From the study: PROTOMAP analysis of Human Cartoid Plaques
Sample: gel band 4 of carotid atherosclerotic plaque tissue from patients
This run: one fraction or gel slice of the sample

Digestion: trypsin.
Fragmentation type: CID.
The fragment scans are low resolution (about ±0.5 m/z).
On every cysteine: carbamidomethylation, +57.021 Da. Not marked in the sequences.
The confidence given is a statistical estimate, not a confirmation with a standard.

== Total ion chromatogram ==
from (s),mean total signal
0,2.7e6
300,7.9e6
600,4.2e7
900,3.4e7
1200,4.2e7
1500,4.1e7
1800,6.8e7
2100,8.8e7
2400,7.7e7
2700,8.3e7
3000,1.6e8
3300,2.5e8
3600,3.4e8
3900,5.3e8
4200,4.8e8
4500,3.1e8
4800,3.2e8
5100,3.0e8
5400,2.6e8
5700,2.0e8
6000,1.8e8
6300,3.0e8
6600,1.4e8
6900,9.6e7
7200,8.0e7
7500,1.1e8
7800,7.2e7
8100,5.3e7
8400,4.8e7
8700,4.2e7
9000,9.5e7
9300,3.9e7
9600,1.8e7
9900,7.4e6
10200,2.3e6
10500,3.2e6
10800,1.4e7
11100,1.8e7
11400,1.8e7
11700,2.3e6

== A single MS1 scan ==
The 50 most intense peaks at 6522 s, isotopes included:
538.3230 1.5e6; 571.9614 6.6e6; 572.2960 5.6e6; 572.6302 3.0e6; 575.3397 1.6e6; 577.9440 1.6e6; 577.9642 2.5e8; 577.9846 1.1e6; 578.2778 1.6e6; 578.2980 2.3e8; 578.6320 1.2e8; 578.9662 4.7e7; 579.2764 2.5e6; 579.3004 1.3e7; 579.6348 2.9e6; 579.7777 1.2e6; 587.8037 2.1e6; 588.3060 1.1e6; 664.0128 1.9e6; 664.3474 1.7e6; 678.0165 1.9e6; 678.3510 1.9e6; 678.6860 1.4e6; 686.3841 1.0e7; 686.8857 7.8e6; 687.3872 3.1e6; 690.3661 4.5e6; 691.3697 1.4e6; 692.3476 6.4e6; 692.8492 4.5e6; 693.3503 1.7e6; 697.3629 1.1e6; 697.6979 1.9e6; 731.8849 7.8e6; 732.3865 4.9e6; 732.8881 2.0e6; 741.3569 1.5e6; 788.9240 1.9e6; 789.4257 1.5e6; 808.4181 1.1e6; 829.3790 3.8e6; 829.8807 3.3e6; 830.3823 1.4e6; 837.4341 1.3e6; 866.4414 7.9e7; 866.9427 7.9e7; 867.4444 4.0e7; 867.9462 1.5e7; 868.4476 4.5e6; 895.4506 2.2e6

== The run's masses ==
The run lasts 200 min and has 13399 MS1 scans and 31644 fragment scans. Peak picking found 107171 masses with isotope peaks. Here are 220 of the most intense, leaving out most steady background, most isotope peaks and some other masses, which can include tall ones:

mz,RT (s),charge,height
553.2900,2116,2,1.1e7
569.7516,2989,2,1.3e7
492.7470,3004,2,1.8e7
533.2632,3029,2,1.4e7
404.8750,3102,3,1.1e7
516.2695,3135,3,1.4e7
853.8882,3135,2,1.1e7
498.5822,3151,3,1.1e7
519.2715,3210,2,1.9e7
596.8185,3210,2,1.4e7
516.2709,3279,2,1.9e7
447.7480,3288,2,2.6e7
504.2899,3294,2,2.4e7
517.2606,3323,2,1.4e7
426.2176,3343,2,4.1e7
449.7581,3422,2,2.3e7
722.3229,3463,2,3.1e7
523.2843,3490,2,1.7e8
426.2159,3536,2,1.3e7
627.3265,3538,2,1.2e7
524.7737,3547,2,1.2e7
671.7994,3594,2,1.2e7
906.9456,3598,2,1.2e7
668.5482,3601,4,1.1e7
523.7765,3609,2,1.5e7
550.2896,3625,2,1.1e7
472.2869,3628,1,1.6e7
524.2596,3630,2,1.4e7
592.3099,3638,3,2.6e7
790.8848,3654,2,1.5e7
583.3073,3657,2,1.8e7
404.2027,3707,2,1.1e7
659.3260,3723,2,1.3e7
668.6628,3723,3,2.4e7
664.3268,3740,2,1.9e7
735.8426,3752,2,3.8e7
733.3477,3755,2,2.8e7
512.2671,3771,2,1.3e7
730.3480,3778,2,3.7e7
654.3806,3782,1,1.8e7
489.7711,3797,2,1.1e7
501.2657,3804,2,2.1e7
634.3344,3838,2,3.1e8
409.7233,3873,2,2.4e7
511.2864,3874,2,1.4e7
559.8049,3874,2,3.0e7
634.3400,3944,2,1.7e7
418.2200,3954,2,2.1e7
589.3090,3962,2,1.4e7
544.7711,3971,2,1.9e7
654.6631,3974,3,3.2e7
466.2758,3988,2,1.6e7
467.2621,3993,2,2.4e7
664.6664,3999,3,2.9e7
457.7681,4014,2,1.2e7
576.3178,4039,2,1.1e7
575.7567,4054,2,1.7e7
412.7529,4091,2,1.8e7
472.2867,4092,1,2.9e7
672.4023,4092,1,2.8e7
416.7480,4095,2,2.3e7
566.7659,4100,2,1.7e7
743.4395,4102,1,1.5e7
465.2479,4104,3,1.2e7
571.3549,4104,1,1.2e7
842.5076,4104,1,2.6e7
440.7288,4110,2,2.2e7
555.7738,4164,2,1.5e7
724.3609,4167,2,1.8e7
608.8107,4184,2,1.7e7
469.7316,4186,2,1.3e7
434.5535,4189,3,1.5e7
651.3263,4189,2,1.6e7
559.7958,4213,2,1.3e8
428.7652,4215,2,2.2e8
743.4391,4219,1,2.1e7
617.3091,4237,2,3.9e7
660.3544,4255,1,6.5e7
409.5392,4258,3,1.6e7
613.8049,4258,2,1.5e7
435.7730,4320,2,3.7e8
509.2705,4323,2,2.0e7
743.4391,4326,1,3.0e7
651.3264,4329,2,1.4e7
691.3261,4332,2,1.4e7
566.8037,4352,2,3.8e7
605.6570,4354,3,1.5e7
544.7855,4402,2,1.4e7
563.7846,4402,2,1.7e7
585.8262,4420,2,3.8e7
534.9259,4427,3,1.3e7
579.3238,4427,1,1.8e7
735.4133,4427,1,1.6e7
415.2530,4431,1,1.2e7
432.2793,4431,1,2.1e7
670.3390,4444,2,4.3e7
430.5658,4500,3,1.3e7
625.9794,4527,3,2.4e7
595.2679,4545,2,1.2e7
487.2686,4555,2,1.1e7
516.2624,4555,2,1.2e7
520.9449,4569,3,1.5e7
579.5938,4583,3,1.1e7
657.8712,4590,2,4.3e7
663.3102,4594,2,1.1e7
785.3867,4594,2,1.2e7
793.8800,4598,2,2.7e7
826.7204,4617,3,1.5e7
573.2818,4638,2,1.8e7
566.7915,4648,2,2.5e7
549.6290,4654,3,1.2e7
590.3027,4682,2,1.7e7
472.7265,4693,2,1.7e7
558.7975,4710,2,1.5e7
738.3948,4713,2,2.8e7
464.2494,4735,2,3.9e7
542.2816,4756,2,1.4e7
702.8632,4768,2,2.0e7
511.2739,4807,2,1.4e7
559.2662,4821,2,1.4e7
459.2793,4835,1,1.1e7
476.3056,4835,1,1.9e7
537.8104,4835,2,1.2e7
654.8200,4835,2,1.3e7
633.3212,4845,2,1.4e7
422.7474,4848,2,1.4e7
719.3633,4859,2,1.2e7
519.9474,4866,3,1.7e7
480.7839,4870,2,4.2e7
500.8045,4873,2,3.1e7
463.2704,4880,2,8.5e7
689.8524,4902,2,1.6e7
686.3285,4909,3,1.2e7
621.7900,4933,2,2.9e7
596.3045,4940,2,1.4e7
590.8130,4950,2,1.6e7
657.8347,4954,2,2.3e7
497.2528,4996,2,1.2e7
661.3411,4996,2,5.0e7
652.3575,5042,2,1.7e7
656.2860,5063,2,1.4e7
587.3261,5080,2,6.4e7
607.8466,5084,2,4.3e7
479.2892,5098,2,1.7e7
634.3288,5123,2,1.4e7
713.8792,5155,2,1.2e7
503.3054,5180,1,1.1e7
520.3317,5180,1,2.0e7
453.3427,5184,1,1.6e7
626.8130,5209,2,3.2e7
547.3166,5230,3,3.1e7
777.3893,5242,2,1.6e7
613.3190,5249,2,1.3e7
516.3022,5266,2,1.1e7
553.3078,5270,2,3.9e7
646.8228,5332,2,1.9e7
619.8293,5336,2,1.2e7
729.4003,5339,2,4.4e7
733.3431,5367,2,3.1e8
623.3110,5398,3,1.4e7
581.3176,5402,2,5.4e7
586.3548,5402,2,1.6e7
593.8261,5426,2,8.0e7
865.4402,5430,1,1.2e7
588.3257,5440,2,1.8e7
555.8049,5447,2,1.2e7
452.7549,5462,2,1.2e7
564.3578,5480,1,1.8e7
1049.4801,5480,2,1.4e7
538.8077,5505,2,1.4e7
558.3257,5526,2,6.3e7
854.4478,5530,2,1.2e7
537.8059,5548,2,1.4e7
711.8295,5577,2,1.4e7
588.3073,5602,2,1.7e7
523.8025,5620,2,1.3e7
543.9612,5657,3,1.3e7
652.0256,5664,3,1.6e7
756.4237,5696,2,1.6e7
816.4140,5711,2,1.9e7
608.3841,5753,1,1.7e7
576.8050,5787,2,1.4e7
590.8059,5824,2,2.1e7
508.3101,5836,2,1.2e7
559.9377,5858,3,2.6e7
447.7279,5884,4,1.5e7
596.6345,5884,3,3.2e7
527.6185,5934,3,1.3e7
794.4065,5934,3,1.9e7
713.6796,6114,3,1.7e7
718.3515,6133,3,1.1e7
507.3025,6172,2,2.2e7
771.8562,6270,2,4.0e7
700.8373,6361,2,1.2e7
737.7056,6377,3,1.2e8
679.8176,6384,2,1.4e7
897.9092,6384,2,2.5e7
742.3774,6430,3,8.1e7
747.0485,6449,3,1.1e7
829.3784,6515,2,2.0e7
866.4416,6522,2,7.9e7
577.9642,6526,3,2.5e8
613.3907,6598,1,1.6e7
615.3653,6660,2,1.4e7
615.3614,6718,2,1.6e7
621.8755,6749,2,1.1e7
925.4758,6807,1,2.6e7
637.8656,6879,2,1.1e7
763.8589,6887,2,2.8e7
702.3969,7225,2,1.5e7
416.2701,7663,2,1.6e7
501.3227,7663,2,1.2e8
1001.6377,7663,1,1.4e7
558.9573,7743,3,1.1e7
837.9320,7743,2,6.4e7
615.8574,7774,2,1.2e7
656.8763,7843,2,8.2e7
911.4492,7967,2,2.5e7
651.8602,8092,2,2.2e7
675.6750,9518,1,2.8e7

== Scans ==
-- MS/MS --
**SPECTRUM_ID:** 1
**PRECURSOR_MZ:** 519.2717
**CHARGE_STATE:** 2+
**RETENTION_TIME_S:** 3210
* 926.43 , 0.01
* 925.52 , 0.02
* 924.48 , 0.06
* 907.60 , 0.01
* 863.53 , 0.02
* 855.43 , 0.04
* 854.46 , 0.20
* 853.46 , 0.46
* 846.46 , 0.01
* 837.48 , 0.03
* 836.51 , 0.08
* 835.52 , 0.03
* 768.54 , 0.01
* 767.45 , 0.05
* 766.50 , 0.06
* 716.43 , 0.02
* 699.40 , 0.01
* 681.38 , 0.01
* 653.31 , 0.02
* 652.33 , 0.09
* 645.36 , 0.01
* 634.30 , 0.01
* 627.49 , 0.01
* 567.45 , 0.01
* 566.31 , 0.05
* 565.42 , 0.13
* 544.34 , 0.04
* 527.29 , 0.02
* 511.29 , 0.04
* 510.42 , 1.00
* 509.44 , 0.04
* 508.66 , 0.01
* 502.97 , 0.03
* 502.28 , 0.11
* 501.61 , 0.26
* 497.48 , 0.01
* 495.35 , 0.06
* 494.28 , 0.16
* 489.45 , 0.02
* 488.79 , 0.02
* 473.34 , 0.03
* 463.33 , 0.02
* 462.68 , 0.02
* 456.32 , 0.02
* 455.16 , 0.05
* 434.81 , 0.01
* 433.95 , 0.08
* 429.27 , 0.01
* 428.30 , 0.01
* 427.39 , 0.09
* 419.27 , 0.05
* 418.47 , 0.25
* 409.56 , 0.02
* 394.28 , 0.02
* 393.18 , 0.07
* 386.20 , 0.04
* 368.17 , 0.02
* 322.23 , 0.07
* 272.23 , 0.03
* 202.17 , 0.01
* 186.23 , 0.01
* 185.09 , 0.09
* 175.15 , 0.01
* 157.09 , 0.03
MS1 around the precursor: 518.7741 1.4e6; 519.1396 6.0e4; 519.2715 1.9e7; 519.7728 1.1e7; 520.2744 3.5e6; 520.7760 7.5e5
Annotation: 175.15 is y1 | 185.09 is b2 | 272.23 is b3 | 322.23 is y2 | 386.20 is b4 | 393.18 is y3 | 394.28 is y3 isotope | 418.47 is y8-H2O^2+ | 427.39 is y8^2+ | 455.16 is b5-H2O | 473.34 is b5 | 494.28 is y4 | 495.35 is y4 isotope | 510.42 is precursor-H2O^2+ | 527.29 is b6-NH3 | 544.34 is b6 | 565.42 is y5 | 566.31 is y5 isotope | 645.36 is b7 | 652.33 is y6 | 653.31 is y6 isotope | 716.43 is b8 | 766.50 is y7 | 836.51 is y8-NH3 | 837.48 is y8-NH3 isotope | 853.46 is y8 | 854.46 is y8 isotope | 863.53 is b9 | 924.48 is y9 | 925.52 is y9 isotope
Matches: {"IASNSATAFR": "confident"}

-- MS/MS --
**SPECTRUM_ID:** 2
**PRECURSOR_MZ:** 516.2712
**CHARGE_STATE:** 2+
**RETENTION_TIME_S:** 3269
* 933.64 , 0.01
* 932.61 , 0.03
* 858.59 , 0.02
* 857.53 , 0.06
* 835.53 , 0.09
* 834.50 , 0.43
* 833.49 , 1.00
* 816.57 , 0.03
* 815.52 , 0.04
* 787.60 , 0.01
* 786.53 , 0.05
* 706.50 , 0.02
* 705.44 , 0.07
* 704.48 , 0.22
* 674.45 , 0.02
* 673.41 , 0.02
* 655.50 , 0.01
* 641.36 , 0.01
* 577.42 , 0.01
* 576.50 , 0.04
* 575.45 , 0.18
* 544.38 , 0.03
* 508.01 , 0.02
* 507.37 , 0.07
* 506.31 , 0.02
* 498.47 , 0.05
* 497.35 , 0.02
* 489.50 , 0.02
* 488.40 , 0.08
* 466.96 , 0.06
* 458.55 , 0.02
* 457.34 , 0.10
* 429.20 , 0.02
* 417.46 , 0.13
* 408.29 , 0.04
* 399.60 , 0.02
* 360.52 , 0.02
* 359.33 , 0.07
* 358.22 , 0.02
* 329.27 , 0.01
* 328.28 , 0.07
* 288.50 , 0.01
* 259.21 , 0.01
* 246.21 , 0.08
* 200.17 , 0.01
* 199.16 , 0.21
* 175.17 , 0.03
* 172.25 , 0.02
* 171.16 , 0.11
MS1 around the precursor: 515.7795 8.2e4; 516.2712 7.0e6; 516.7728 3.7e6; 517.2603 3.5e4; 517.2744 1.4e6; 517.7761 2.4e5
Annotation: 171.16 is a2 | 175.17 is y1 | 199.16 is b2 | 246.21 is y2 | 328.28 is b3 | 359.33 is y3 | 360.52 is y3 isotope | 408.29 is y7-H2O^2+ | 417.46 is y7^2+ | 457.34 is b4 | 466.96 is y8^2+ | 488.40 is y4 | 489.50 is y4 isotope | 507.37 is precursor-H2O^2+ | 544.38 is b5 | 575.45 is y5 | 576.50 is y5 isotope | 673.41 is b6 | 704.48 is y6 | 705.44 is y6 isotope | 786.53 is b7 | 787.60 is b7 isotope | 815.52 is y7-H2O | 833.49 is y7 | 834.50 is y7 isotope | 857.53 is b8 | 858.59 is b8 isotope | 932.61 is y8 | 933.64 is y8 isotope
Matches: {"VVEESELAR": "confident"}

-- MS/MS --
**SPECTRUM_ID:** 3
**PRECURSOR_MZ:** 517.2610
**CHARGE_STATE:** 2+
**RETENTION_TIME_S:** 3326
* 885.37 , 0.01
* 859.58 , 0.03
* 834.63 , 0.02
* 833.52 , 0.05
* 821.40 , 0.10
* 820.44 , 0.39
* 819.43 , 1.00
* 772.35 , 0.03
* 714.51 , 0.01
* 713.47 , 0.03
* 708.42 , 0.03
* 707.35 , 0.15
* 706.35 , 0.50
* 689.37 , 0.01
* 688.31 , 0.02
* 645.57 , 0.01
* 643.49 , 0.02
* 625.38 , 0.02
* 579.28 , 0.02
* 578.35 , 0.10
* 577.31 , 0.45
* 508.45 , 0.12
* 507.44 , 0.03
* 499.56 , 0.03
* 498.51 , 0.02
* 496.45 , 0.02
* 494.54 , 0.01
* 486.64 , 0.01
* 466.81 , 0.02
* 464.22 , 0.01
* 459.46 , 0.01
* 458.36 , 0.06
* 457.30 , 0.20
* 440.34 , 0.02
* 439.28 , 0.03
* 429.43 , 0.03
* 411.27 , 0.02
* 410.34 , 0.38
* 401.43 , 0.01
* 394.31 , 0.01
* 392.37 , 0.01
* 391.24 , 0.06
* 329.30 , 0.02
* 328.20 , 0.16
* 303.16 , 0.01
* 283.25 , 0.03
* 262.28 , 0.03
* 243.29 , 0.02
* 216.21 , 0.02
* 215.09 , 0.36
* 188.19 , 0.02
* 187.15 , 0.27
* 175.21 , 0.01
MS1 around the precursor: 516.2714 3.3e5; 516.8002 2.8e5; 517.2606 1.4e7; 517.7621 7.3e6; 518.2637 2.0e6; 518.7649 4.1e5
Annotation: 175.21 is y1 | 187.15 is a2 | 215.09 is b2 | 262.28 is y2 | 328.20 is b3 | 391.24 is y3 | 392.37 is y3 isotope | 410.34 is y7^2+ | 439.28 is b4-H2O | 457.30 is b4 | 458.36 is b4 isotope | 466.81 is y8^2+ | 508.45 is precursor-H2O^2+ | 577.31 is y5 | 578.35 is y5 isotope | 643.49 is b6 | 706.35 is y6 | 707.35 is y6 isotope | 772.35 is b7 | 819.43 is y7 | 820.44 is y7 isotope | 859.58 is b8
Matches: {"TLLEGEESR": "confident"}

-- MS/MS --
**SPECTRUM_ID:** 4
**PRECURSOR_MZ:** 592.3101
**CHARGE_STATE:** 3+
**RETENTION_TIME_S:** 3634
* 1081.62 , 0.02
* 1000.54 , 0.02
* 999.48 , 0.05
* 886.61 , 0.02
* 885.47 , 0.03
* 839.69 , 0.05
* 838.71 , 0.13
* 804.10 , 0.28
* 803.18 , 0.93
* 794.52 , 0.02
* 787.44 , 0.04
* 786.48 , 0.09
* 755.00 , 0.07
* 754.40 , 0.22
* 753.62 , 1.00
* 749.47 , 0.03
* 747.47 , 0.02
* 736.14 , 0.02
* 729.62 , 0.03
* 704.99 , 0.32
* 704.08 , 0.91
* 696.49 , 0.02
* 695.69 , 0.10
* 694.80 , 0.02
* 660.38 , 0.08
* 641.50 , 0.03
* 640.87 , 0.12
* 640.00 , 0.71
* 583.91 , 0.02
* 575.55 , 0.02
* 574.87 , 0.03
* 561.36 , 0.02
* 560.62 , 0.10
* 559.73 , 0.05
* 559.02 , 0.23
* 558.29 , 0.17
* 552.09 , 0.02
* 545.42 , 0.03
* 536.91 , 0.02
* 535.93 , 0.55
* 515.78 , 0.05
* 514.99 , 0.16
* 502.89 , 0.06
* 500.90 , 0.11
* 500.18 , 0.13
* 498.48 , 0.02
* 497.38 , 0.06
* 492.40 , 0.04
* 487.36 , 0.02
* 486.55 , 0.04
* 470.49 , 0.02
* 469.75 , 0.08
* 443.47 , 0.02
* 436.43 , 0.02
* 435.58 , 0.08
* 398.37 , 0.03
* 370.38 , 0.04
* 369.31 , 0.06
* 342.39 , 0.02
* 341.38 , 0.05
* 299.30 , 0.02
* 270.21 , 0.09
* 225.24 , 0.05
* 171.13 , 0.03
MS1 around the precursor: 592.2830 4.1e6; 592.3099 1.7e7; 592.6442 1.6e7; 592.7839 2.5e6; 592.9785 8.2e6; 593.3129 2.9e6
Annotation: 171.13 is b2 | 270.21 is b3 | 369.31 is b4 | 469.75 is y12^3+ | 486.55 is y8^2+ | 497.38 is b5 | 498.48 is b5 isotope | 514.99 is y9^2+ | 535.93 is y14^3+ | 558.29 is y10^2+ | 640.00 is y11^2+ | 660.38 is b6 | 704.08 is y12^2+ | 747.47 is b7 | 753.62 is y13^2+ | 786.48 is b8-H2O | 803.18 is y14^2+ | 838.71 is y15^2+
Matches: {"VAVVQYSGTGQQRPER": "confident"}

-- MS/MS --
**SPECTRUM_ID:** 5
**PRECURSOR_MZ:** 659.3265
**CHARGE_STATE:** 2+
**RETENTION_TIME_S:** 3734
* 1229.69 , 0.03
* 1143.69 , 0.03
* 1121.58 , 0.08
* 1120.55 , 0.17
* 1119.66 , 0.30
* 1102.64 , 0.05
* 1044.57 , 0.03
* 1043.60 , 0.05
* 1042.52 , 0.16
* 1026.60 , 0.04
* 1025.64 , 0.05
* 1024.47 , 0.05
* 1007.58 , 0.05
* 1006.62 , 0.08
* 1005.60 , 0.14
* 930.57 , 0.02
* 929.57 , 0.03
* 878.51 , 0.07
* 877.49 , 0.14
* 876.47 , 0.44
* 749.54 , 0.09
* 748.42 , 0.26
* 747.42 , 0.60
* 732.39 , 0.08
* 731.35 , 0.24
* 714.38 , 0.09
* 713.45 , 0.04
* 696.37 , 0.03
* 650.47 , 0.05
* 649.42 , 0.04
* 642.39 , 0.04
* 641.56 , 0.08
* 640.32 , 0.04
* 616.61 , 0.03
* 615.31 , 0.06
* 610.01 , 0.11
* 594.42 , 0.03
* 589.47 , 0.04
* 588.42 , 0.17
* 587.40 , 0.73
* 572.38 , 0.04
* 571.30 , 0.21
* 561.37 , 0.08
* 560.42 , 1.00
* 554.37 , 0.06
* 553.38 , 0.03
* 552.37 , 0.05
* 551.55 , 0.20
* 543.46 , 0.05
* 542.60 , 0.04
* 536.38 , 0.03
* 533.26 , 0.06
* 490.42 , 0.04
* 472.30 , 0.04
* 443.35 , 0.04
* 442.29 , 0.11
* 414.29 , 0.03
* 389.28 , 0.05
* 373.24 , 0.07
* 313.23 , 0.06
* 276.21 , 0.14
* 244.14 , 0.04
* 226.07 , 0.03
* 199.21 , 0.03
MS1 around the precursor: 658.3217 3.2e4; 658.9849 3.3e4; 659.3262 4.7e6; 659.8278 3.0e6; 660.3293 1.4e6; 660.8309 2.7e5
Annotation: 199.21 is b2 | 276.21 is y2 | 313.23 is b3 | 389.28 is y3 | 414.29 is a4 | 442.29 is b4 | 443.35 is b4 isotope | 472.30 is y4-H2O | 490.42 is y4 | 551.55 is y9-H2O^2+ | 554.37 is b5-NH3 | 560.42 is y9^2+ | 571.30 is b5 | 572.38 is b5 isotope | 587.40 is y5 | 588.42 is y5 isotope | 610.01 is y10^2+ | 650.47 is precursor-H2O^2+ | 713.45 is b6-H2O | 714.38 is b6-NH3 | 731.35 is b6 | 732.39 is b6 isotope | 747.42 is y6 | 748.42 is y6 isotope | 876.47 is y7 | 877.49 is y7 isotope | 929.57 is b8 | 1005.60 is y8 | 1006.62 is y8 isotope | 1024.47 is b9-H2O | 1042.52 is b9 | 1043.60 is b9 isotope | 1119.66 is y9 | 1120.55 is y9 isotope | 1143.69 is b10
Matches: {"VVNEECPTITR": "confident"}

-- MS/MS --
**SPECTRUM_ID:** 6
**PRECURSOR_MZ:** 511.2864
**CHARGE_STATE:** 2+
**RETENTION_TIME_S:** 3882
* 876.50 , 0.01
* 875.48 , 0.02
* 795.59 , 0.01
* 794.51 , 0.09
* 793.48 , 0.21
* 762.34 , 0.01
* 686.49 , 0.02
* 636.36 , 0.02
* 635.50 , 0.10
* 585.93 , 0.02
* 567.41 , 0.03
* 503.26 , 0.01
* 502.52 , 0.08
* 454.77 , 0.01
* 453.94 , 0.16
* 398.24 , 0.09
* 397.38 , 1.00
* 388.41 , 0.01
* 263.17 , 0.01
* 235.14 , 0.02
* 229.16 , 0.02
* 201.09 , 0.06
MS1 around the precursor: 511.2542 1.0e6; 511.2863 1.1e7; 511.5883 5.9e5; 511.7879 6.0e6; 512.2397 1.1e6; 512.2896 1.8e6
Annotation: 201.09 is a2 | 229.16 is b2 | 397.38 is y7^2+ | 453.94 is y8^2+ | 502.52 is precursor-H2O^2+ | 567.41 is y5 | 793.48 is y7 | 794.51 is y7 isotope | 875.48 is b8 | 876.50 is b8 isotope
Matches: {"DLPEHAVLK": "confident"}

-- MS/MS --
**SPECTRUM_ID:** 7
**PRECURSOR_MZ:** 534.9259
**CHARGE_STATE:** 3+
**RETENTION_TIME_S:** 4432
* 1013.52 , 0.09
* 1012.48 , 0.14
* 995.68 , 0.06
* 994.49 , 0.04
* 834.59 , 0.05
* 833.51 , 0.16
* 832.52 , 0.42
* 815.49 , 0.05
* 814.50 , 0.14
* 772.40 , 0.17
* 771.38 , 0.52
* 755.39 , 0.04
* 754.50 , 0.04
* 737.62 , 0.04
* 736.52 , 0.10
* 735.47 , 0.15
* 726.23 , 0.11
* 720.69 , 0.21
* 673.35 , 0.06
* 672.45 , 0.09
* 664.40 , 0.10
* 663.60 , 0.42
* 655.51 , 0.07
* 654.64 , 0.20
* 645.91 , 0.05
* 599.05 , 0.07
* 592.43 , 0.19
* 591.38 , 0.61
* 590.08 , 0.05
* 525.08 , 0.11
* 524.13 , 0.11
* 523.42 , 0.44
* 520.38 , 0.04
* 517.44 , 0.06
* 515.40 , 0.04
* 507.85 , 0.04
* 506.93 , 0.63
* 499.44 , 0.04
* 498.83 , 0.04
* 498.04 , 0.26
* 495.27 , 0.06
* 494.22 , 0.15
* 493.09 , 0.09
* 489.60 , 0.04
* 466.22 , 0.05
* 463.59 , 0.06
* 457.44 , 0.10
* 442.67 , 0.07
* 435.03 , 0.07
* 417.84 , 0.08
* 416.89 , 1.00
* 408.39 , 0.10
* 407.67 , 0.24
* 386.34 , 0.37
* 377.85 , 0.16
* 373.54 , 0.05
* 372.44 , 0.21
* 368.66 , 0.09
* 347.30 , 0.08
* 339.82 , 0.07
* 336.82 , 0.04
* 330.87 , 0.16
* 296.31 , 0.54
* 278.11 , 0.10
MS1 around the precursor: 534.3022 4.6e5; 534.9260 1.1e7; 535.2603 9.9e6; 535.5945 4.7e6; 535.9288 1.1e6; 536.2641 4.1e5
Annotation: 278.11 is b2 | 296.31 is y5^2+ | 336.82 is b5^2+ | 339.82 is y6^2+ | 347.30 is y3 | 368.66 is y7^2+ | 386.34 is b6^2+ | 416.89 is y8^2+ | 457.44 is y9-H2O^2+ | 466.22 is y9^2+ | 494.22 is y4 | 495.27 is y4 isotope | 506.93 is b9^2+ | 591.38 is y5 | 592.43 is y5 isotope | 599.05 is y11^2+ | 663.60 is y12^2+ | 672.45 is b5 | 720.69 is y13^2+ | 735.47 is y7 | 771.38 is b6 | 772.40 is b6 isotope | 814.50 is y8-H2O | 832.52 is y8 | 833.51 is y8 isotope | 994.49 is b9-H2O | 1012.48 is b9 | 1013.52 is b9 isotope
Matches: {"YNEQHVPGSPFTAR": "confident"}

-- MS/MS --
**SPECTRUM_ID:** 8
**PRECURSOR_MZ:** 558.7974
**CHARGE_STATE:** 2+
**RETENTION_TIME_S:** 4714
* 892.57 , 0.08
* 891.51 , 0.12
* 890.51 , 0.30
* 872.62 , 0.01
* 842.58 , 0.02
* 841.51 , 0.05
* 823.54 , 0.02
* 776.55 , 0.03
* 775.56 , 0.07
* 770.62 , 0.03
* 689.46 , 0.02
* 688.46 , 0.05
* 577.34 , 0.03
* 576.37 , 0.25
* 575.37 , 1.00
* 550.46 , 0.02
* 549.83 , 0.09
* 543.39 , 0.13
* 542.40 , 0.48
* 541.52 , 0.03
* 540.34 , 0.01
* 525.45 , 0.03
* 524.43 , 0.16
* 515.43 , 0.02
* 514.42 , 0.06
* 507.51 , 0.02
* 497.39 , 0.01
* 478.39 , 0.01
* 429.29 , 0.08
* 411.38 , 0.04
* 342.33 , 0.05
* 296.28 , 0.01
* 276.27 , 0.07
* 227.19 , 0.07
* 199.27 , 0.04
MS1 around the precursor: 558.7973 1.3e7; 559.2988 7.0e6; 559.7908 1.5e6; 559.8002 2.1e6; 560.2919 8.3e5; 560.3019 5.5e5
Annotation: 199.27 is a2 | 227.19 is b2 | 276.27 is y2 | 342.33 is b3 | 411.38 is b4-H2O | 429.29 is b4 | 478.39 is y4 | 514.42 is a5 | 524.43 is b5-H2O | 525.45 is b5-H2O isotope | 542.40 is b5 | 543.39 is b5 isotope | 549.83 is precursor-H2O^2+ | 575.37 is y5 | 576.37 is y5 isotope | 688.46 is y6 | 689.46 is y6 isotope | 775.56 is y7 | 776.55 is y7 isotope | 823.54 is b8-H2O | 841.51 is b8 | 842.58 is b8 isotope | 890.51 is y8 | 891.51 is y8 isotope
Matches: {"LLDSLPSDTR": "confident"}

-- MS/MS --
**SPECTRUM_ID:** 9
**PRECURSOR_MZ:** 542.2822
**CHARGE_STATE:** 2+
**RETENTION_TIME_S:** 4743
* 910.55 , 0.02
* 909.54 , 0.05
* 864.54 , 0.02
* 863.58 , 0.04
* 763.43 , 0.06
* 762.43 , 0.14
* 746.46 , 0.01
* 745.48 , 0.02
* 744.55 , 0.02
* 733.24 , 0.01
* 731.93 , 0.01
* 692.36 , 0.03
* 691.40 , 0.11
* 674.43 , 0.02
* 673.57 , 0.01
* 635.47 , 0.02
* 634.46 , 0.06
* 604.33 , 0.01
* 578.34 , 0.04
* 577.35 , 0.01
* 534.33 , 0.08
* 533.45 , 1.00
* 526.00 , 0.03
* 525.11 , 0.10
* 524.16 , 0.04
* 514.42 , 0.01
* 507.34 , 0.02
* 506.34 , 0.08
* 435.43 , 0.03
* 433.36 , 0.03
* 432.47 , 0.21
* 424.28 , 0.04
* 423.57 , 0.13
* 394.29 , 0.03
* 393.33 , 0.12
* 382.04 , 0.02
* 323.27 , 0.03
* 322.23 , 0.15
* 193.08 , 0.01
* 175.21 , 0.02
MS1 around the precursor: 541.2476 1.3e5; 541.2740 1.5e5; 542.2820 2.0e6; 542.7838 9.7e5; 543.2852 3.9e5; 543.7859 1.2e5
Annotation: 175.21 is y1 | 322.23 is b3 or y2 | 393.33 is y3 | 394.29 is y3 isotope | 423.57 is y7-H2O^2+ | 432.47 is y7^2+ | 506.34 is y4 | 507.34 is y4 isotope | 533.45 is precursor-H2O^2+ | 578.34 is b5 | 634.46 is y5 | 635.47 is y5 isotope | 674.43 is b6-NH3 | 691.40 is b6 | 692.36 is b6 isotope | 762.43 is b7 or y6 | 863.58 is y7 | 864.54 is y7 isotope | 909.54 is b8 | 910.55 is b8 isotope
Matches: {"GYTQQLAFR": "confident"}

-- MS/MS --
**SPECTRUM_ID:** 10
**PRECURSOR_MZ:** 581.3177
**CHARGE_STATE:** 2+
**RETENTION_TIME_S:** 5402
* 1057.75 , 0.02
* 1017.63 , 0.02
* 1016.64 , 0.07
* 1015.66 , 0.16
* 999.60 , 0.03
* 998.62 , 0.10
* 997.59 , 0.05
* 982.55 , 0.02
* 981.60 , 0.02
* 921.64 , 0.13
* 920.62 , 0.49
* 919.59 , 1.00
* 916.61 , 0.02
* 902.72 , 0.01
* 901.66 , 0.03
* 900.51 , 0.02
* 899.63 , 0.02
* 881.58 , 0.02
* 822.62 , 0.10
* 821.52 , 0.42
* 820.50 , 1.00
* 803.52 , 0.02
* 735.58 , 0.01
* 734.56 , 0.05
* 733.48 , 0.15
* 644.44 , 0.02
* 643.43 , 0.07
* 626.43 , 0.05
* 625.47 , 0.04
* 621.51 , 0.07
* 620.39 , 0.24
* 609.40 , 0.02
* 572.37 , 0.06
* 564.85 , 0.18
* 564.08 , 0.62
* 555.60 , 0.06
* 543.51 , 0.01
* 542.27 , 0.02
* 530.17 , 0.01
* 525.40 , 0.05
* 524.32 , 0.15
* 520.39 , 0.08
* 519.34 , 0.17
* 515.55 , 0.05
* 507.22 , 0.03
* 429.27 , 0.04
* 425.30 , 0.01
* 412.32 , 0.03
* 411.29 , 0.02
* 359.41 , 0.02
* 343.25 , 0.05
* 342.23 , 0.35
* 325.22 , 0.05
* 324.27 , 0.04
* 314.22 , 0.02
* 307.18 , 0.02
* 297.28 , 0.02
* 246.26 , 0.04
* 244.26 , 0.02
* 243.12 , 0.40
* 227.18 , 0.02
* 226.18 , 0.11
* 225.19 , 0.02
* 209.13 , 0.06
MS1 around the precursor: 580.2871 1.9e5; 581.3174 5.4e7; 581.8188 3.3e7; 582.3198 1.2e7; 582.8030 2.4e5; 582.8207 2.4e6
Annotation: 225.19 is b2-H2O | 226.18 is b2-NH3 | 243.12 is b2 | 246.26 is y2 | 324.27 is b3-H2O | 325.22 is b3-NH3 | 342.23 is b3 | 411.29 is b4-H2O | 412.32 is b4-NH3 | 429.27 is b4 | 519.34 is y4 | 520.39 is y4 isotope | 524.32 is b5-H2O or y9^2+ | 542.27 is b5 | 572.37 is precursor-H2O^2+ | 620.39 is y5 | 621.51 is y5 isotope | 625.47 is b6-H2O | 626.43 is b6-NH3 | 643.43 is b6 | 644.44 is b6 isotope | 733.48 is y6 | 734.56 is y6 isotope | 820.50 is y7 | 821.52 is y7 isotope | 899.63 is b8-NH3 | 900.51 is b8-NH3 isotope | 901.66 is y8-H2O | 902.72 is y8-H2O isotope | 916.61 is b8 | 919.59 is y8 | 920.62 is y8 isotope | 997.59 is b9-H2O | 998.62 is b9-NH3 | 999.60 is b9-NH3 isotope | 1015.66 is b9 | 1016.64 is b9 isotope
Matches: {"NQVSLTCLVK": "confident"}

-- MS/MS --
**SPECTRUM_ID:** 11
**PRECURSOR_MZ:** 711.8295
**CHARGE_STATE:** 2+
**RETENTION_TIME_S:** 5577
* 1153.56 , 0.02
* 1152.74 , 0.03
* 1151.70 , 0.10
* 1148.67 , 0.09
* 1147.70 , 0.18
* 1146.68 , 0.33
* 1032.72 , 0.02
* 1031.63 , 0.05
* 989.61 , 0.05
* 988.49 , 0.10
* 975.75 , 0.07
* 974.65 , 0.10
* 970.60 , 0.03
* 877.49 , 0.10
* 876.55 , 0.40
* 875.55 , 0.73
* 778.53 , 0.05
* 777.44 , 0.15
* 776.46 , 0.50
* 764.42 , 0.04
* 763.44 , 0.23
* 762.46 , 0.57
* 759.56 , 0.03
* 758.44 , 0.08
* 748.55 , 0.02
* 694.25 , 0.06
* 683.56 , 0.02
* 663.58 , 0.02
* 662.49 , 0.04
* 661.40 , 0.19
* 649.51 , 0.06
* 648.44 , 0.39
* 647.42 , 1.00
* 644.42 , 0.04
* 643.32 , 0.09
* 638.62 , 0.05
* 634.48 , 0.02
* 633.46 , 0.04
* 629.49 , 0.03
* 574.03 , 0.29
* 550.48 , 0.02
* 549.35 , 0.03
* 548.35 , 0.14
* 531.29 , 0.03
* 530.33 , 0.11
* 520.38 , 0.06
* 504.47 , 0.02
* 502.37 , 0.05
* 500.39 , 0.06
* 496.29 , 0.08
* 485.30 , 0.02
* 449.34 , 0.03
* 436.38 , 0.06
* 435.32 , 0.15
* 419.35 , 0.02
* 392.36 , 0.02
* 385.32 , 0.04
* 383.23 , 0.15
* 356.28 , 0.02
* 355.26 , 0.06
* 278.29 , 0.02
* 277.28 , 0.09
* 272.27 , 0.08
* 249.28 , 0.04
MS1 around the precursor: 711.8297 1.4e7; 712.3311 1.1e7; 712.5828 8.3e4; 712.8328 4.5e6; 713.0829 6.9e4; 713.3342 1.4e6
Annotation: 249.28 is a2 | 272.27 is y2 | 277.28 is b2 | 435.32 is y3 | 436.38 is y3 isotope | 449.34 is b4 | 520.38 is a5 | 530.33 is b5-H2O | 548.35 is b5 | 549.35 is b5 isotope | 574.03 is y10^2+ | 633.46 is a6 | 638.62 is y11^2+ | 643.32 is b6-H2O | 647.42 is y5 | 648.44 is y5 isotope | 661.40 is b6 | 662.49 is b6 isotope | 748.55 is a7 | 758.44 is b7-H2O | 759.56 is b7-H2O isotope | 762.46 is y6 | 763.44 is y6 isotope | 776.46 is b7 | 777.44 is b7 isotope | 875.55 is y7 | 876.55 is y7 isotope | 970.60 is b9-H2O | 974.65 is y8 | 975.75 is y8 isotope | 988.49 is b9 | 989.61 is b9 isotope | 1031.63 is y9 | 1032.72 is y9 isotope | 1146.68 is y10 | 1147.70 is y10 isotope | 1151.70 is b10 | 1152.74 is b10 isotope
Matches: {"FEDGVLDPDYPR": "confident"}

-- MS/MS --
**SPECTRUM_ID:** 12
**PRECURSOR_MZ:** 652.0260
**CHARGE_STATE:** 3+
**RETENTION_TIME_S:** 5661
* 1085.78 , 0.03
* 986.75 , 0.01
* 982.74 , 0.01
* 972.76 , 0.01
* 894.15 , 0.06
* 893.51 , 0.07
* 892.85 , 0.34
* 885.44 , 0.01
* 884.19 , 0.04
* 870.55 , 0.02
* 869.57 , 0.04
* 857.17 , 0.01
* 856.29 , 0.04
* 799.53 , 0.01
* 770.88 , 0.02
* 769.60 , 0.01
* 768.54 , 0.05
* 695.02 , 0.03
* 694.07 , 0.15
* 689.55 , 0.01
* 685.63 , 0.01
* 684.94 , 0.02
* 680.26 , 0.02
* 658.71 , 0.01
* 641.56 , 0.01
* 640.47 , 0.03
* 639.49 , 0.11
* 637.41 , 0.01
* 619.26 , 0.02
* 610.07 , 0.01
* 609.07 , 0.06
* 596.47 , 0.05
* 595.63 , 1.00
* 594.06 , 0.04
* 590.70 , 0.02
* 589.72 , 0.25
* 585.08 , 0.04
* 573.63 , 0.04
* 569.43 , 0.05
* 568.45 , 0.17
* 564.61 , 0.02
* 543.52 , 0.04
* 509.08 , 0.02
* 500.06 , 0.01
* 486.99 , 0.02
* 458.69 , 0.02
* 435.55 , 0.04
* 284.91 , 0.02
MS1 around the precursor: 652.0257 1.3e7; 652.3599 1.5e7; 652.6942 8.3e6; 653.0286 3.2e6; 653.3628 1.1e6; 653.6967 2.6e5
Annotation: 435.55 is y8^2+ | 543.52 is b10^2+ | 568.45 is y5 | 569.43 is y5 isotope | 585.08 is b11-H2O^2+ | 594.06 is b11^2+ | 595.63 is y16^3+ | 639.49 is y6 | 640.47 is y6 isotope | 684.94 is b13-H2O^2+ | 694.07 is b13^2+ | 768.54 is y7 | 769.60 is y7 isotope | 856.29 is b16^2+ | 869.57 is y8 | 870.55 is y8 isotope | 892.85 is y16^2+ | 1085.78 is b10
Matches: {"VAPEEHPVLLTEAPLNPK": "probable"}

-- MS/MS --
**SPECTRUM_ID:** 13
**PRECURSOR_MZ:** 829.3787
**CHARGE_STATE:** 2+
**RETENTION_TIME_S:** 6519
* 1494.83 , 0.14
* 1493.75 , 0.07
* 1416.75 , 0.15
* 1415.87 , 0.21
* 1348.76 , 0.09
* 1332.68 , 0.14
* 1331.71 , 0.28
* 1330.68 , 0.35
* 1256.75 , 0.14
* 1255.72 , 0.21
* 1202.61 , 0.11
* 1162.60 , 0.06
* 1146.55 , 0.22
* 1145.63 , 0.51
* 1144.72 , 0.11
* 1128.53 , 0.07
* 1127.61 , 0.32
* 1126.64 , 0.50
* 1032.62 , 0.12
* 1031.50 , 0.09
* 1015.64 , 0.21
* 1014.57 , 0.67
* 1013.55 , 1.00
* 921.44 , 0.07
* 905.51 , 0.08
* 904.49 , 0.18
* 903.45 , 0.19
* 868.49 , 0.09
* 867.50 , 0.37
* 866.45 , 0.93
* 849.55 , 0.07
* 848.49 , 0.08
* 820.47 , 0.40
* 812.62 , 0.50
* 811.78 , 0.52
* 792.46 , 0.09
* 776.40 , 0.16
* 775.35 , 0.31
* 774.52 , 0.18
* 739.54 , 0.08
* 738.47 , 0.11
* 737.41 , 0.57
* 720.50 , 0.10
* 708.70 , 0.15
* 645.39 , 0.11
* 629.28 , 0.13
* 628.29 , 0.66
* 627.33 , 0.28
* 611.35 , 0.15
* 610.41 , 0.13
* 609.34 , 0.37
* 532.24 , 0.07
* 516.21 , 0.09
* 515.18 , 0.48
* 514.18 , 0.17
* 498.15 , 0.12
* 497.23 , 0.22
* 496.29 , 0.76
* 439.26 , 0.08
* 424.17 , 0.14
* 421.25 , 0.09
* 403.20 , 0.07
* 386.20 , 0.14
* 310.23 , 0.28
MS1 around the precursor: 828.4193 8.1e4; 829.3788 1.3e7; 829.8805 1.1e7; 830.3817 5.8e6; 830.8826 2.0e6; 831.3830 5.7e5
Annotation: 310.23 is y2 | 386.20 is b3-NH3 | 403.20 is b3 | 421.25 is y3-H2O | 439.26 is y3 | 496.29 is y4 | 497.23 is y4 isotope | 514.18 is b4-H2O | 515.18 is b4-NH3 | 516.21 is b4-NH3 isotope | 532.24 is b4 | 609.34 is y5 | 610.41 is y5 isotope | 627.33 is b5-H2O | 628.29 is b5-NH3 or y10^2+ | 645.39 is b5 | 708.70 is y11^2+ | 720.50 is y6-NH3 | 737.41 is y6 | 738.47 is y6 isotope | 775.35 is b6-NH3 | 776.40 is b6-NH3 isotope | 792.46 is b6 | 820.47 is precursor-H2O^2+ | 848.49 is y7-H2O | 866.45 is y7 | 867.50 is y7 isotope | 903.45 is b7-H2O | 921.44 is b7 | 1013.55 is y8 | 1014.57 is y8 isotope | 1031.50 is b8-H2O | 1126.64 is y9 | 1127.61 is y9 isotope | 1162.60 is b9 | 1202.61 is b10-NH3 | 1255.72 is y10 | 1256.75 is y10 isotope | 1330.68 is b11-H2O | 1331.71 is b11-H2O isotope | 1348.76 is b11 | 1493.75 is b12-H2O
Matches: {"QNCELFEQLGEYK": "confident"}

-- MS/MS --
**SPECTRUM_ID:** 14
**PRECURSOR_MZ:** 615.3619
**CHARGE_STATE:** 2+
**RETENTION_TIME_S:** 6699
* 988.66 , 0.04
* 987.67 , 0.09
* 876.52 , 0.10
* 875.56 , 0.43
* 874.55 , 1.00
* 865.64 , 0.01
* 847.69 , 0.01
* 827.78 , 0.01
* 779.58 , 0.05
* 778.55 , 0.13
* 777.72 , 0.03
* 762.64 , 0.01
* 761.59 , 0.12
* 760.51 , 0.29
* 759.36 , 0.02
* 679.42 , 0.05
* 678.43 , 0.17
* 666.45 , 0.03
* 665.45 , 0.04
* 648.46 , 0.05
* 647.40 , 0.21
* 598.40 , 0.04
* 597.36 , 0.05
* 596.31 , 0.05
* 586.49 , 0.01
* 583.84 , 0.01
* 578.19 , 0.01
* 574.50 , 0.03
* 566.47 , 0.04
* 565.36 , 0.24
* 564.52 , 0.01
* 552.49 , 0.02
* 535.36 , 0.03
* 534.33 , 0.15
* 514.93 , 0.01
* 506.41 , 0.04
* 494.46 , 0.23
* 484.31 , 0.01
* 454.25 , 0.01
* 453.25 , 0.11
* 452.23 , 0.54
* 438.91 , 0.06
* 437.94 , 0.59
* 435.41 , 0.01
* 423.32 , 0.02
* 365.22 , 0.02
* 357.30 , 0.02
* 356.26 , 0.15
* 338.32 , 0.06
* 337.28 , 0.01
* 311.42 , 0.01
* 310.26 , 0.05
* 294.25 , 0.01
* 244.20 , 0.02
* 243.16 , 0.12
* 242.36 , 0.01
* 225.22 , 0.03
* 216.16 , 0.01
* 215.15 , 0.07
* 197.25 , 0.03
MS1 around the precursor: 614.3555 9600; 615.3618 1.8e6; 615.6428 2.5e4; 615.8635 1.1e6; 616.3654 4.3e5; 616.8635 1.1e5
Annotation: 215.15 is a2 | 225.22 is b2-H2O | 243.16 is b2 | 338.32 is b3-H2O | 356.26 is b3 | 357.30 is b3 isotope | 365.22 is y3 | 437.94 is y8^2+ | 452.23 is y4 | 494.46 is y9^2+ | 534.33 is b5-H2O | 565.36 is y5 | 566.47 is y5 isotope | 647.40 is b6-H2O | 665.45 is b6 | 678.43 is y6 | 679.42 is y6 isotope | 760.51 is b7-H2O or y7-NH3 | 778.55 is b7 | 779.58 is b7 isotope | 874.55 is y8 | 875.56 is y8 isotope | 987.67 is y9 | 988.66 is y9 isotope
Matches: {"ELLPVLISAM[Oxidation]K": "confident"}

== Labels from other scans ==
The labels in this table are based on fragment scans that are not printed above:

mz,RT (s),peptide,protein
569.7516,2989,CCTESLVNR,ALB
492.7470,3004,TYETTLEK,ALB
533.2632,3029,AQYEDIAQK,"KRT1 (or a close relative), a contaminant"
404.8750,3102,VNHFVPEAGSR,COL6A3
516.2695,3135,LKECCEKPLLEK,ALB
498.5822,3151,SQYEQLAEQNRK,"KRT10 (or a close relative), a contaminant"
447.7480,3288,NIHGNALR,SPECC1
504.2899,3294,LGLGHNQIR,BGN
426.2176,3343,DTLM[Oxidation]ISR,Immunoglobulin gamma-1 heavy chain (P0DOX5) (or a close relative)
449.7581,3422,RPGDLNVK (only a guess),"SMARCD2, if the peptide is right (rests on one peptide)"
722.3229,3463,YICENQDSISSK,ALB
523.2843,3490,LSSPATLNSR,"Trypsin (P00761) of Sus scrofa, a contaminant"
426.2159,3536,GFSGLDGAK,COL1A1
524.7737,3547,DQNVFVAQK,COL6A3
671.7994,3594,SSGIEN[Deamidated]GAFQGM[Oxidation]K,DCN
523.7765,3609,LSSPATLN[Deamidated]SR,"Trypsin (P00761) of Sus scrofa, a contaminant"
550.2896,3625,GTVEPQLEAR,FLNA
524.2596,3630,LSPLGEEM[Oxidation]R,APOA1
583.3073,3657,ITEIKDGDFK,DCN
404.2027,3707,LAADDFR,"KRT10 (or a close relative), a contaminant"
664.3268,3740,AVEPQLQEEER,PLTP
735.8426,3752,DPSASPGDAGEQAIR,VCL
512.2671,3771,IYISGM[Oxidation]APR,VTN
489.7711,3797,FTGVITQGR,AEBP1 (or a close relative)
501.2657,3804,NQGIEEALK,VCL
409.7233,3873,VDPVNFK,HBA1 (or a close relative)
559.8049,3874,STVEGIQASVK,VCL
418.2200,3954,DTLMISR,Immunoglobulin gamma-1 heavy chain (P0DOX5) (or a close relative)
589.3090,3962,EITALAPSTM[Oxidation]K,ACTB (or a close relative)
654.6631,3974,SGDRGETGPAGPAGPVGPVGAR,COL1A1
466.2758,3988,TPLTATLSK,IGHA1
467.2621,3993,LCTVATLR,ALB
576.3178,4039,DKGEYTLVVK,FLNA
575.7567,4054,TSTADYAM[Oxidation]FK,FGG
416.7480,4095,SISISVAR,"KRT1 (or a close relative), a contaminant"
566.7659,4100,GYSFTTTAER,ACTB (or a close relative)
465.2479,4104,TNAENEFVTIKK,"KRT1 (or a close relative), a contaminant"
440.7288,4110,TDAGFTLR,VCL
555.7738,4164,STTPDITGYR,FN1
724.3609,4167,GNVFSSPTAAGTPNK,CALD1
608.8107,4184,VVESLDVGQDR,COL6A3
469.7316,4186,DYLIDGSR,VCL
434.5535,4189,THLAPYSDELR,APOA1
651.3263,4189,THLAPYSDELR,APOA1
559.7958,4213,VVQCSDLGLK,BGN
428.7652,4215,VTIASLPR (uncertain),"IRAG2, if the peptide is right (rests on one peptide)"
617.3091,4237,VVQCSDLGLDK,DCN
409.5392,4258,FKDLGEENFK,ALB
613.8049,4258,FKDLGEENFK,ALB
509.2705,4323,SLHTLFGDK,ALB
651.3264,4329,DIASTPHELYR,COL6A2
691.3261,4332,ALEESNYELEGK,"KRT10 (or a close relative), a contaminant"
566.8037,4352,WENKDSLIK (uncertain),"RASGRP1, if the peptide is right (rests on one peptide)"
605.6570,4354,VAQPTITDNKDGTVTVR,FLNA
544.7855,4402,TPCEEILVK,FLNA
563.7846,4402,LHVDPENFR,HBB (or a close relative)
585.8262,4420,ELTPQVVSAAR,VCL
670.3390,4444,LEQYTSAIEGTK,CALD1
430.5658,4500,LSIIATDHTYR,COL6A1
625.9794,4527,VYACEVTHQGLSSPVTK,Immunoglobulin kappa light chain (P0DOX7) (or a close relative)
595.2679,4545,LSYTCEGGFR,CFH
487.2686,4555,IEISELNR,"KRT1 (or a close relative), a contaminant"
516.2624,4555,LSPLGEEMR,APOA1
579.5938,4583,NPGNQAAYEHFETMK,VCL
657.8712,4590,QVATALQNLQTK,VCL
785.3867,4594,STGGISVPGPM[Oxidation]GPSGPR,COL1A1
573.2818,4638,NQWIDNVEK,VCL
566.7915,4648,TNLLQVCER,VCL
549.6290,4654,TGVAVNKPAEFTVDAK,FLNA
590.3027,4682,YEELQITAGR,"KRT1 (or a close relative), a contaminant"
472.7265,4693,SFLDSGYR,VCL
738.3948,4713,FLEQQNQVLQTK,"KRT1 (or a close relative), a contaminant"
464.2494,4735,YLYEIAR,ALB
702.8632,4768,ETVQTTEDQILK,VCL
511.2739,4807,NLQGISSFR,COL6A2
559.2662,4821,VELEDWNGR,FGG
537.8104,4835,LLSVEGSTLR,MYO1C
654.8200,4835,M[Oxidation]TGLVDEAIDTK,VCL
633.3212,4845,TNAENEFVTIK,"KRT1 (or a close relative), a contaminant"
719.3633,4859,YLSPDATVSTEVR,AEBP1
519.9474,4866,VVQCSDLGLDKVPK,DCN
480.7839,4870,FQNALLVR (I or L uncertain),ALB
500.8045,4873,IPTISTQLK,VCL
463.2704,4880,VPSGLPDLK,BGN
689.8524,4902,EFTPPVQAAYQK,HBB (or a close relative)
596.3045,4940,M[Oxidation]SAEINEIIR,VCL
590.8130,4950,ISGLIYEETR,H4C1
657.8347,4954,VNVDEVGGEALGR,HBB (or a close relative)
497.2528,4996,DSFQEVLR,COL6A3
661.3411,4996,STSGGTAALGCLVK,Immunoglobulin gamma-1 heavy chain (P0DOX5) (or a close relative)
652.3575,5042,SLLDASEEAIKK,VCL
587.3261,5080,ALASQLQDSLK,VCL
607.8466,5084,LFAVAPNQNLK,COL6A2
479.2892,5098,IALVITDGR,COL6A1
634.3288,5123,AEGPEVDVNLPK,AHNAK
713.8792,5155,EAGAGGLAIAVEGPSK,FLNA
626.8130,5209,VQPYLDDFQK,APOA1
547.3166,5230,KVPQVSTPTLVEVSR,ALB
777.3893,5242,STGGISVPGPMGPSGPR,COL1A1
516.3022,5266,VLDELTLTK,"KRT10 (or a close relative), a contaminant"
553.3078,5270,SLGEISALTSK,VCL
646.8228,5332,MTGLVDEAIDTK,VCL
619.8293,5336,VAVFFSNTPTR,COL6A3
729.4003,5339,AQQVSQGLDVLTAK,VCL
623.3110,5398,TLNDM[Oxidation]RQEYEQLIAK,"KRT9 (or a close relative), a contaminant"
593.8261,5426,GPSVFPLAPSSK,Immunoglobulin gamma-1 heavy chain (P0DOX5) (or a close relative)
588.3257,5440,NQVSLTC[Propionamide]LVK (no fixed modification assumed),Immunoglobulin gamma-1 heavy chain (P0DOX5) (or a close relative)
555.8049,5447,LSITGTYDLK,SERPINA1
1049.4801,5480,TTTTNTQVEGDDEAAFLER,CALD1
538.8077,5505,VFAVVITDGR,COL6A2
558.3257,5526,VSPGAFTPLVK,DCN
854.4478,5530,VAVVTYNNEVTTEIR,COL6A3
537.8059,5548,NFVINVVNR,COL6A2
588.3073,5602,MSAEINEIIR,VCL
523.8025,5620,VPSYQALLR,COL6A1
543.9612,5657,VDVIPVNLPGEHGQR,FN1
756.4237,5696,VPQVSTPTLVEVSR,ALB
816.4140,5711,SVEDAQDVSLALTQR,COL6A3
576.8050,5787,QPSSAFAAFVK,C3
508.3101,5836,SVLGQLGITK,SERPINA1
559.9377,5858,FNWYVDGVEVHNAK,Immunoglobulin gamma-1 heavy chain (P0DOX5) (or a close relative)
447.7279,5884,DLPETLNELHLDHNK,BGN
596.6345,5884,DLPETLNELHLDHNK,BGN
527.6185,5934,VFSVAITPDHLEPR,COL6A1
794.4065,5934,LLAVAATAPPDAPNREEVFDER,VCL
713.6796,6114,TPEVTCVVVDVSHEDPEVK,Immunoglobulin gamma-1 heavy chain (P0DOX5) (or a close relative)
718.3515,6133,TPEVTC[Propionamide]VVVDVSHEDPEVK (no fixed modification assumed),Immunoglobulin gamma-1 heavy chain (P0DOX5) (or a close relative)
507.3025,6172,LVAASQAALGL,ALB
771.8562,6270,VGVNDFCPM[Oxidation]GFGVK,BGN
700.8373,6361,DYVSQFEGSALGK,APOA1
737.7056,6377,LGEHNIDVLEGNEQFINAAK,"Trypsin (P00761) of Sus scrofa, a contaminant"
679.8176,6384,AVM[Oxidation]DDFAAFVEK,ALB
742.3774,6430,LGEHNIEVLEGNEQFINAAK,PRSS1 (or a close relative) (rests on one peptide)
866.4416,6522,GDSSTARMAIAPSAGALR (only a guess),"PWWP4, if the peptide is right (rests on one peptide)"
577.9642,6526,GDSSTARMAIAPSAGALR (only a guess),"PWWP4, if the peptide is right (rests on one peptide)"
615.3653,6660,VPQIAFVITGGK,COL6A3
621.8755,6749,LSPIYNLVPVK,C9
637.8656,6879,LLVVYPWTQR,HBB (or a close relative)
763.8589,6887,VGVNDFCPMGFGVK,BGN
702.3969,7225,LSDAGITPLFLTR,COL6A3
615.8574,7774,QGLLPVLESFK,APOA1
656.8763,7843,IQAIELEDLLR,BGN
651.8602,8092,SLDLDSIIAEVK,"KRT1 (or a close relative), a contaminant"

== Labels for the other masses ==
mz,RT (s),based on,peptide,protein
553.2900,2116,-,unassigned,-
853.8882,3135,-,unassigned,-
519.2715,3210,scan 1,IASNSATAFR,COL6A3
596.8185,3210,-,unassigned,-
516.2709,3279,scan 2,VVEESELAR,C9
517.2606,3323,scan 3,TLLEGEESR,"KRT1 (or a close relative), a contaminant"
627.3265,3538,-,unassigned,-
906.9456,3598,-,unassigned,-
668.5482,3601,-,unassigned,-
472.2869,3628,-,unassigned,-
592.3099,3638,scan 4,VAVVQYSGTGQQRPER,COL6A1
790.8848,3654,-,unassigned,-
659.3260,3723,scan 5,VVNEECPTITR,AEBP1
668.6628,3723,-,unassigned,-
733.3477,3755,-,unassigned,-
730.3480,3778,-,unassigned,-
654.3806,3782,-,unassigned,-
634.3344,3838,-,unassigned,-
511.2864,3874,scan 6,DLPEHAVLK,HNRNPU
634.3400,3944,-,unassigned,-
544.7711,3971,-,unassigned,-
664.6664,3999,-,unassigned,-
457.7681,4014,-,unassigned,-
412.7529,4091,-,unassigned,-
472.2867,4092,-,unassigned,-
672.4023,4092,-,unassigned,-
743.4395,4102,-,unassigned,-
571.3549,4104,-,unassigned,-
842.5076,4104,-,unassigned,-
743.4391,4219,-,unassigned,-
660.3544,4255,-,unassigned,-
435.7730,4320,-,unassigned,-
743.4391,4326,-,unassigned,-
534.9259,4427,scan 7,YNEQHVPGSPFTAR,FLNA
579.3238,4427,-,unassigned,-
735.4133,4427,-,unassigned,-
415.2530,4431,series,"likely a PEG-type polymer or detergent, one of a series 44.026 Da apart in neutral mass",-
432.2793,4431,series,"likely a PEG-type polymer or detergent, one of a series 44.026 Da apart in neutral mass",-
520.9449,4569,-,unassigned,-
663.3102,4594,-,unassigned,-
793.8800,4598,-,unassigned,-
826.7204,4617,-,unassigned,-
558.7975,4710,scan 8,LLDSLPSDTR,SERPING1
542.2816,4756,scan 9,GYTQQLAFR,C3
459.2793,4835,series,"likely a PEG-type polymer or detergent, one of a series 44.026 Da apart in neutral mass",-
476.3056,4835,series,"likely a PEG-type polymer or detergent, one of a series 44.026 Da apart in neutral mass",-
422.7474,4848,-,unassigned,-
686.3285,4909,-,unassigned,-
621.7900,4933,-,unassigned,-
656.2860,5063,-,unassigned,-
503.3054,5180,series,"likely a PEG-type polymer or detergent, one of a series 44.026 Da apart in neutral mass",-
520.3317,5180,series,"likely a PEG-type polymer or detergent, one of a series 44.026 Da apart in neutral mass",-
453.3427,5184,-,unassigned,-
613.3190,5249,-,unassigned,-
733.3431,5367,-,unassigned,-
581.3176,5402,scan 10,NQVSLTCLVK,Immunoglobulin gamma-1 heavy chain (P0DOX5) (or a close relative)
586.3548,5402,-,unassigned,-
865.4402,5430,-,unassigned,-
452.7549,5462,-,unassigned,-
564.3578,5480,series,"likely a PEG-type polymer or detergent, one of a series 44.026 Da apart in neutral mass",-
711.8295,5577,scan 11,FEDGVLDPDYPR,VTN
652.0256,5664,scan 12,VAPEEHPVLLTEAPLNPK,ACTB (or a close relative)
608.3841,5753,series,"likely a PEG-type polymer or detergent, one of a series 44.026 Da apart in neutral mass",-
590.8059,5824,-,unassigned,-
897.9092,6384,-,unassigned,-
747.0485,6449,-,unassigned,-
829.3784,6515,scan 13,QNCELFEQLGEYK,ALB
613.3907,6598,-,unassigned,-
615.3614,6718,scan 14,ELLPVLISAM[Oxidation]K,VCL
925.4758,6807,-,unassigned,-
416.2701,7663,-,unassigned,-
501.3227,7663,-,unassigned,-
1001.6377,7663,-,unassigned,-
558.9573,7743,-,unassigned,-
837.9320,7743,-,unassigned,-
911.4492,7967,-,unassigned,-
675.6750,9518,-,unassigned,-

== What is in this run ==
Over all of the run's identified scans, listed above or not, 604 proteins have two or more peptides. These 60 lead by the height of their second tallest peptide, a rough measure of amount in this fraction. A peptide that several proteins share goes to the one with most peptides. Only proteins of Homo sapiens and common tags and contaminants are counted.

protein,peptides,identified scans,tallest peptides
"Trypsin (P00761, Sus scrofa), a common contaminant",10,41,4.0e8 1.7e8 1.2e8
"Biglycan (BGN, P21810)",17,92,1.3e8 8.5e7 8.2e7
Immunoglobulin gamma-1 heavy chain (P0DOX5),15,112,8.0e7 7.1e7 5.4e7
"Vinculin (VCL, P18206)",70,293,6.4e7 5.6e7 4.4e7
"Albumin (ALB, P02768)",44,242,7.2e7 4.2e7 3.9e7
"Decorin (DCN, P07585)",12,68,6.3e7 3.9e7 1.8e7
"Keratin, type II cytoskeletal 1 (KRT1, P04264), a common contaminant",51,139,2.8e7 2.6e7 2.3e7
"Caldesmon (CALD1, Q05682)",47,161,4.3e7 2.5e7 1.8e7
"Collagen alpha-3(VI) chain (COL6A3, P12111)",98,275,1.9e7 1.9e7 1.7e7
"Collagen alpha-1(VI) chain (COL6A1, P12109)",29,90,2.6e7 1.7e7 1.3e7
"Hemoglobin subunit beta (HBB, P68871)",9,41,2.3e7 1.7e7 1.6e7
"Apolipoprotein A-I (APOA1, P02647)",26,147,3.2e7 1.6e7 1.4e7
"Collagen alpha-1(I) chain (COL1A1, P02452)",31,103,3.2e7 1.6e7 1.3e7
"Actin, cytoplasmic 1 (ACTB, P60709)",16,70,1.7e7 1.6e7 1.4e7
"Filamin-A (FLNA, P21333)",86,232,1.5e7 1.4e7 1.3e7
"Complement C3 (C3, P01024)",64,202,1.4e7 1.4e7 1.1e7
"Collagen alpha-2(VI) chain (COL6A2, P12110)",22,77,4.3e7 1.4e7 1.4e7
"Fibrinogen gamma chain (FGG, P02679)",19,58,1.7e7 1.4e7 1.1e7
"Vitronectin (VTN, P04004)",13,56,1.8e7 1.4e7 1.3e7
"Fibronectin (FN1, P02751)",58,184,1.5e7 1.3e7 1.0e7
"Adipocyte enhancer-binding protein 1 (AEBP1, Q8IUX7)",27,79,1.3e7 1.2e7 1.1e7
"Alpha-1-antitrypsin (SERPINA1, P01009)",18,50,1.2e7 1.2e7 1.0e7
"Keratin, type I cytoskeletal 10 (KRT10, P13645), a common contaminant",39,85,1.4e7 1.1e7 1.1e7
"Complement component C9 (C9, P02748)",17,46,1.9e7 1.1e7 6.8e6
"Histone H4 (H4C1, P62805)",9,23,1.6e7 1.0e7 9.4e6
"Heterogeneous nuclear ribonucleoprotein U (HNRNPU, Q00839)",24,65,1.4e7 9.8e6 8.9e6
"Histone H3.3 (H3-3A, P84243) (or a close relative)",4,8,1.8e7 9.8e6 6.1e6
"Complement factor H (CFH, P08603)",42,137,1.2e7 9.3e6 7.8e6
"Versican core protein (VCAN, P13611)",14,21,9.3e6 9.0e6 5.7e6
"Unconventional myosin-Ic (MYO1C, O00159)",43,121,1.2e7 8.9e6 5.4e6
"Complement component C6 (C6, P13671)",25,60,1.1e7 8.6e6 8.4e6
"Thrombospondin-1 (THBS1, P07996)",35,88,1.1e7 8.5e6 6.7e6
"Keratin, type I cytoskeletal 9 (KRT9, P35527), a common contaminant",25,86,1.4e7 8.5e6 8.0e6
Immunoglobulin kappa light chain (P0DOX7) (or a close relative),5,20,2.4e7 8.3e6 6.7e6
"Actin, alpha cardiac muscle 1 (ACTC1, P68032) (or a close relative)",4,13,9.9e6 7.8e6 5.1e6
"Ceruloplasmin (CP, P00450)",20,75,1.1e7 7.7e6 5.9e6
"Inter-alpha-trypsin inhibitor heavy chain H2 (ITIH2, P19823)",15,35,1.0e7 7.6e6 3.3e6
"Serum amyloid P-component (APCS, P02743)",6,14,9.4e6 7.6e6 7.1e6
"Myosin light chain kinase, smooth muscle (MYLK, Q15746)",39,116,8.3e6 7.4e6 7.0e6
"Alpha-actinin-4 (ACTN4, O43707)",44,106,1.0e7 7.2e6 4.5e6
"Thrombospondin-2 (THBS2, P35442)",26,92,7.2e6 6.9e6 5.4e6
"Fibrinogen alpha chain (FGA, P02671)",22,57,7.7e6 6.9e6 6.0e6
"Fibrinogen beta chain (FGB, P02675)",19,51,8.6e6 6.7e6 4.1e6
"Neuroblast differentiation-associated protein AHNAK (AHNAK, Q09666)",182,337,1.4e7 6.6e6 5.3e6
"Tenascin (TNC, P24821)",48,107,7.9e6 6.5e6 6.3e6
"Lysosome-associated membrane glycoprotein 1 (LAMP1, P11279)",3,4,7.3e6 6.3e6 8.1e5
"Immunoglobulin heavy constant mu (IGHM, P01871)",11,35,6.1e6 6.1e6 5.0e6
"Immunoglobulin heavy constant gamma 2 (IGHG2, P01859)",6,30,1.1e7 6.1e6 5.8e6
"Inter-alpha-trypsin inhibitor heavy chain H4 (ITIH4, Q14624)",22,66,9.1e6 6.0e6 4.6e6
"Plasminogen (PLG, P00747)",26,64,6.3e6 6.0e6 3.4e6
"Vimentin (VIM, P08670)",25,64,6.7e6 6.0e6 4.6e6
"Collagen alpha-2(I) chain (COL1A2, P08123)",15,47,1.0e7 5.7e6 4.3e6
"Plasma protease C1 inhibitor (SERPING1, P05155)",14,42,1.5e7 5.7e6 3.7e6
"Hemoglobin subunit alpha (HBA1, P69905)",7,16,2.4e7 5.7e6 5.6e6
"Immunoglobulin heavy constant alpha 1 (IGHA1, P01876)",8,37,1.6e7 5.6e6 5.3e6
"Keratin, type II cytoskeletal 2 epidermal (KRT2, P35908), a common contaminant",30,56,6.8e6 5.3e6 5.2e6
"Ribosome-binding protein 1 (RRBP1, Q9P2E9)",39,95,5.4e6 5.0e6 3.1e6
"Hexokinase-1 (HK1, P19367)",31,68,5.0e6 4.5e6 3.4e6
"Integrin beta-1 (ITGB1, P05556)",19,51,4.5e6 4.5e6 3.8e6
"Complement C4-B (C4B, P0C0L5)",34,59,5.2e6 4.3e6 3.8e6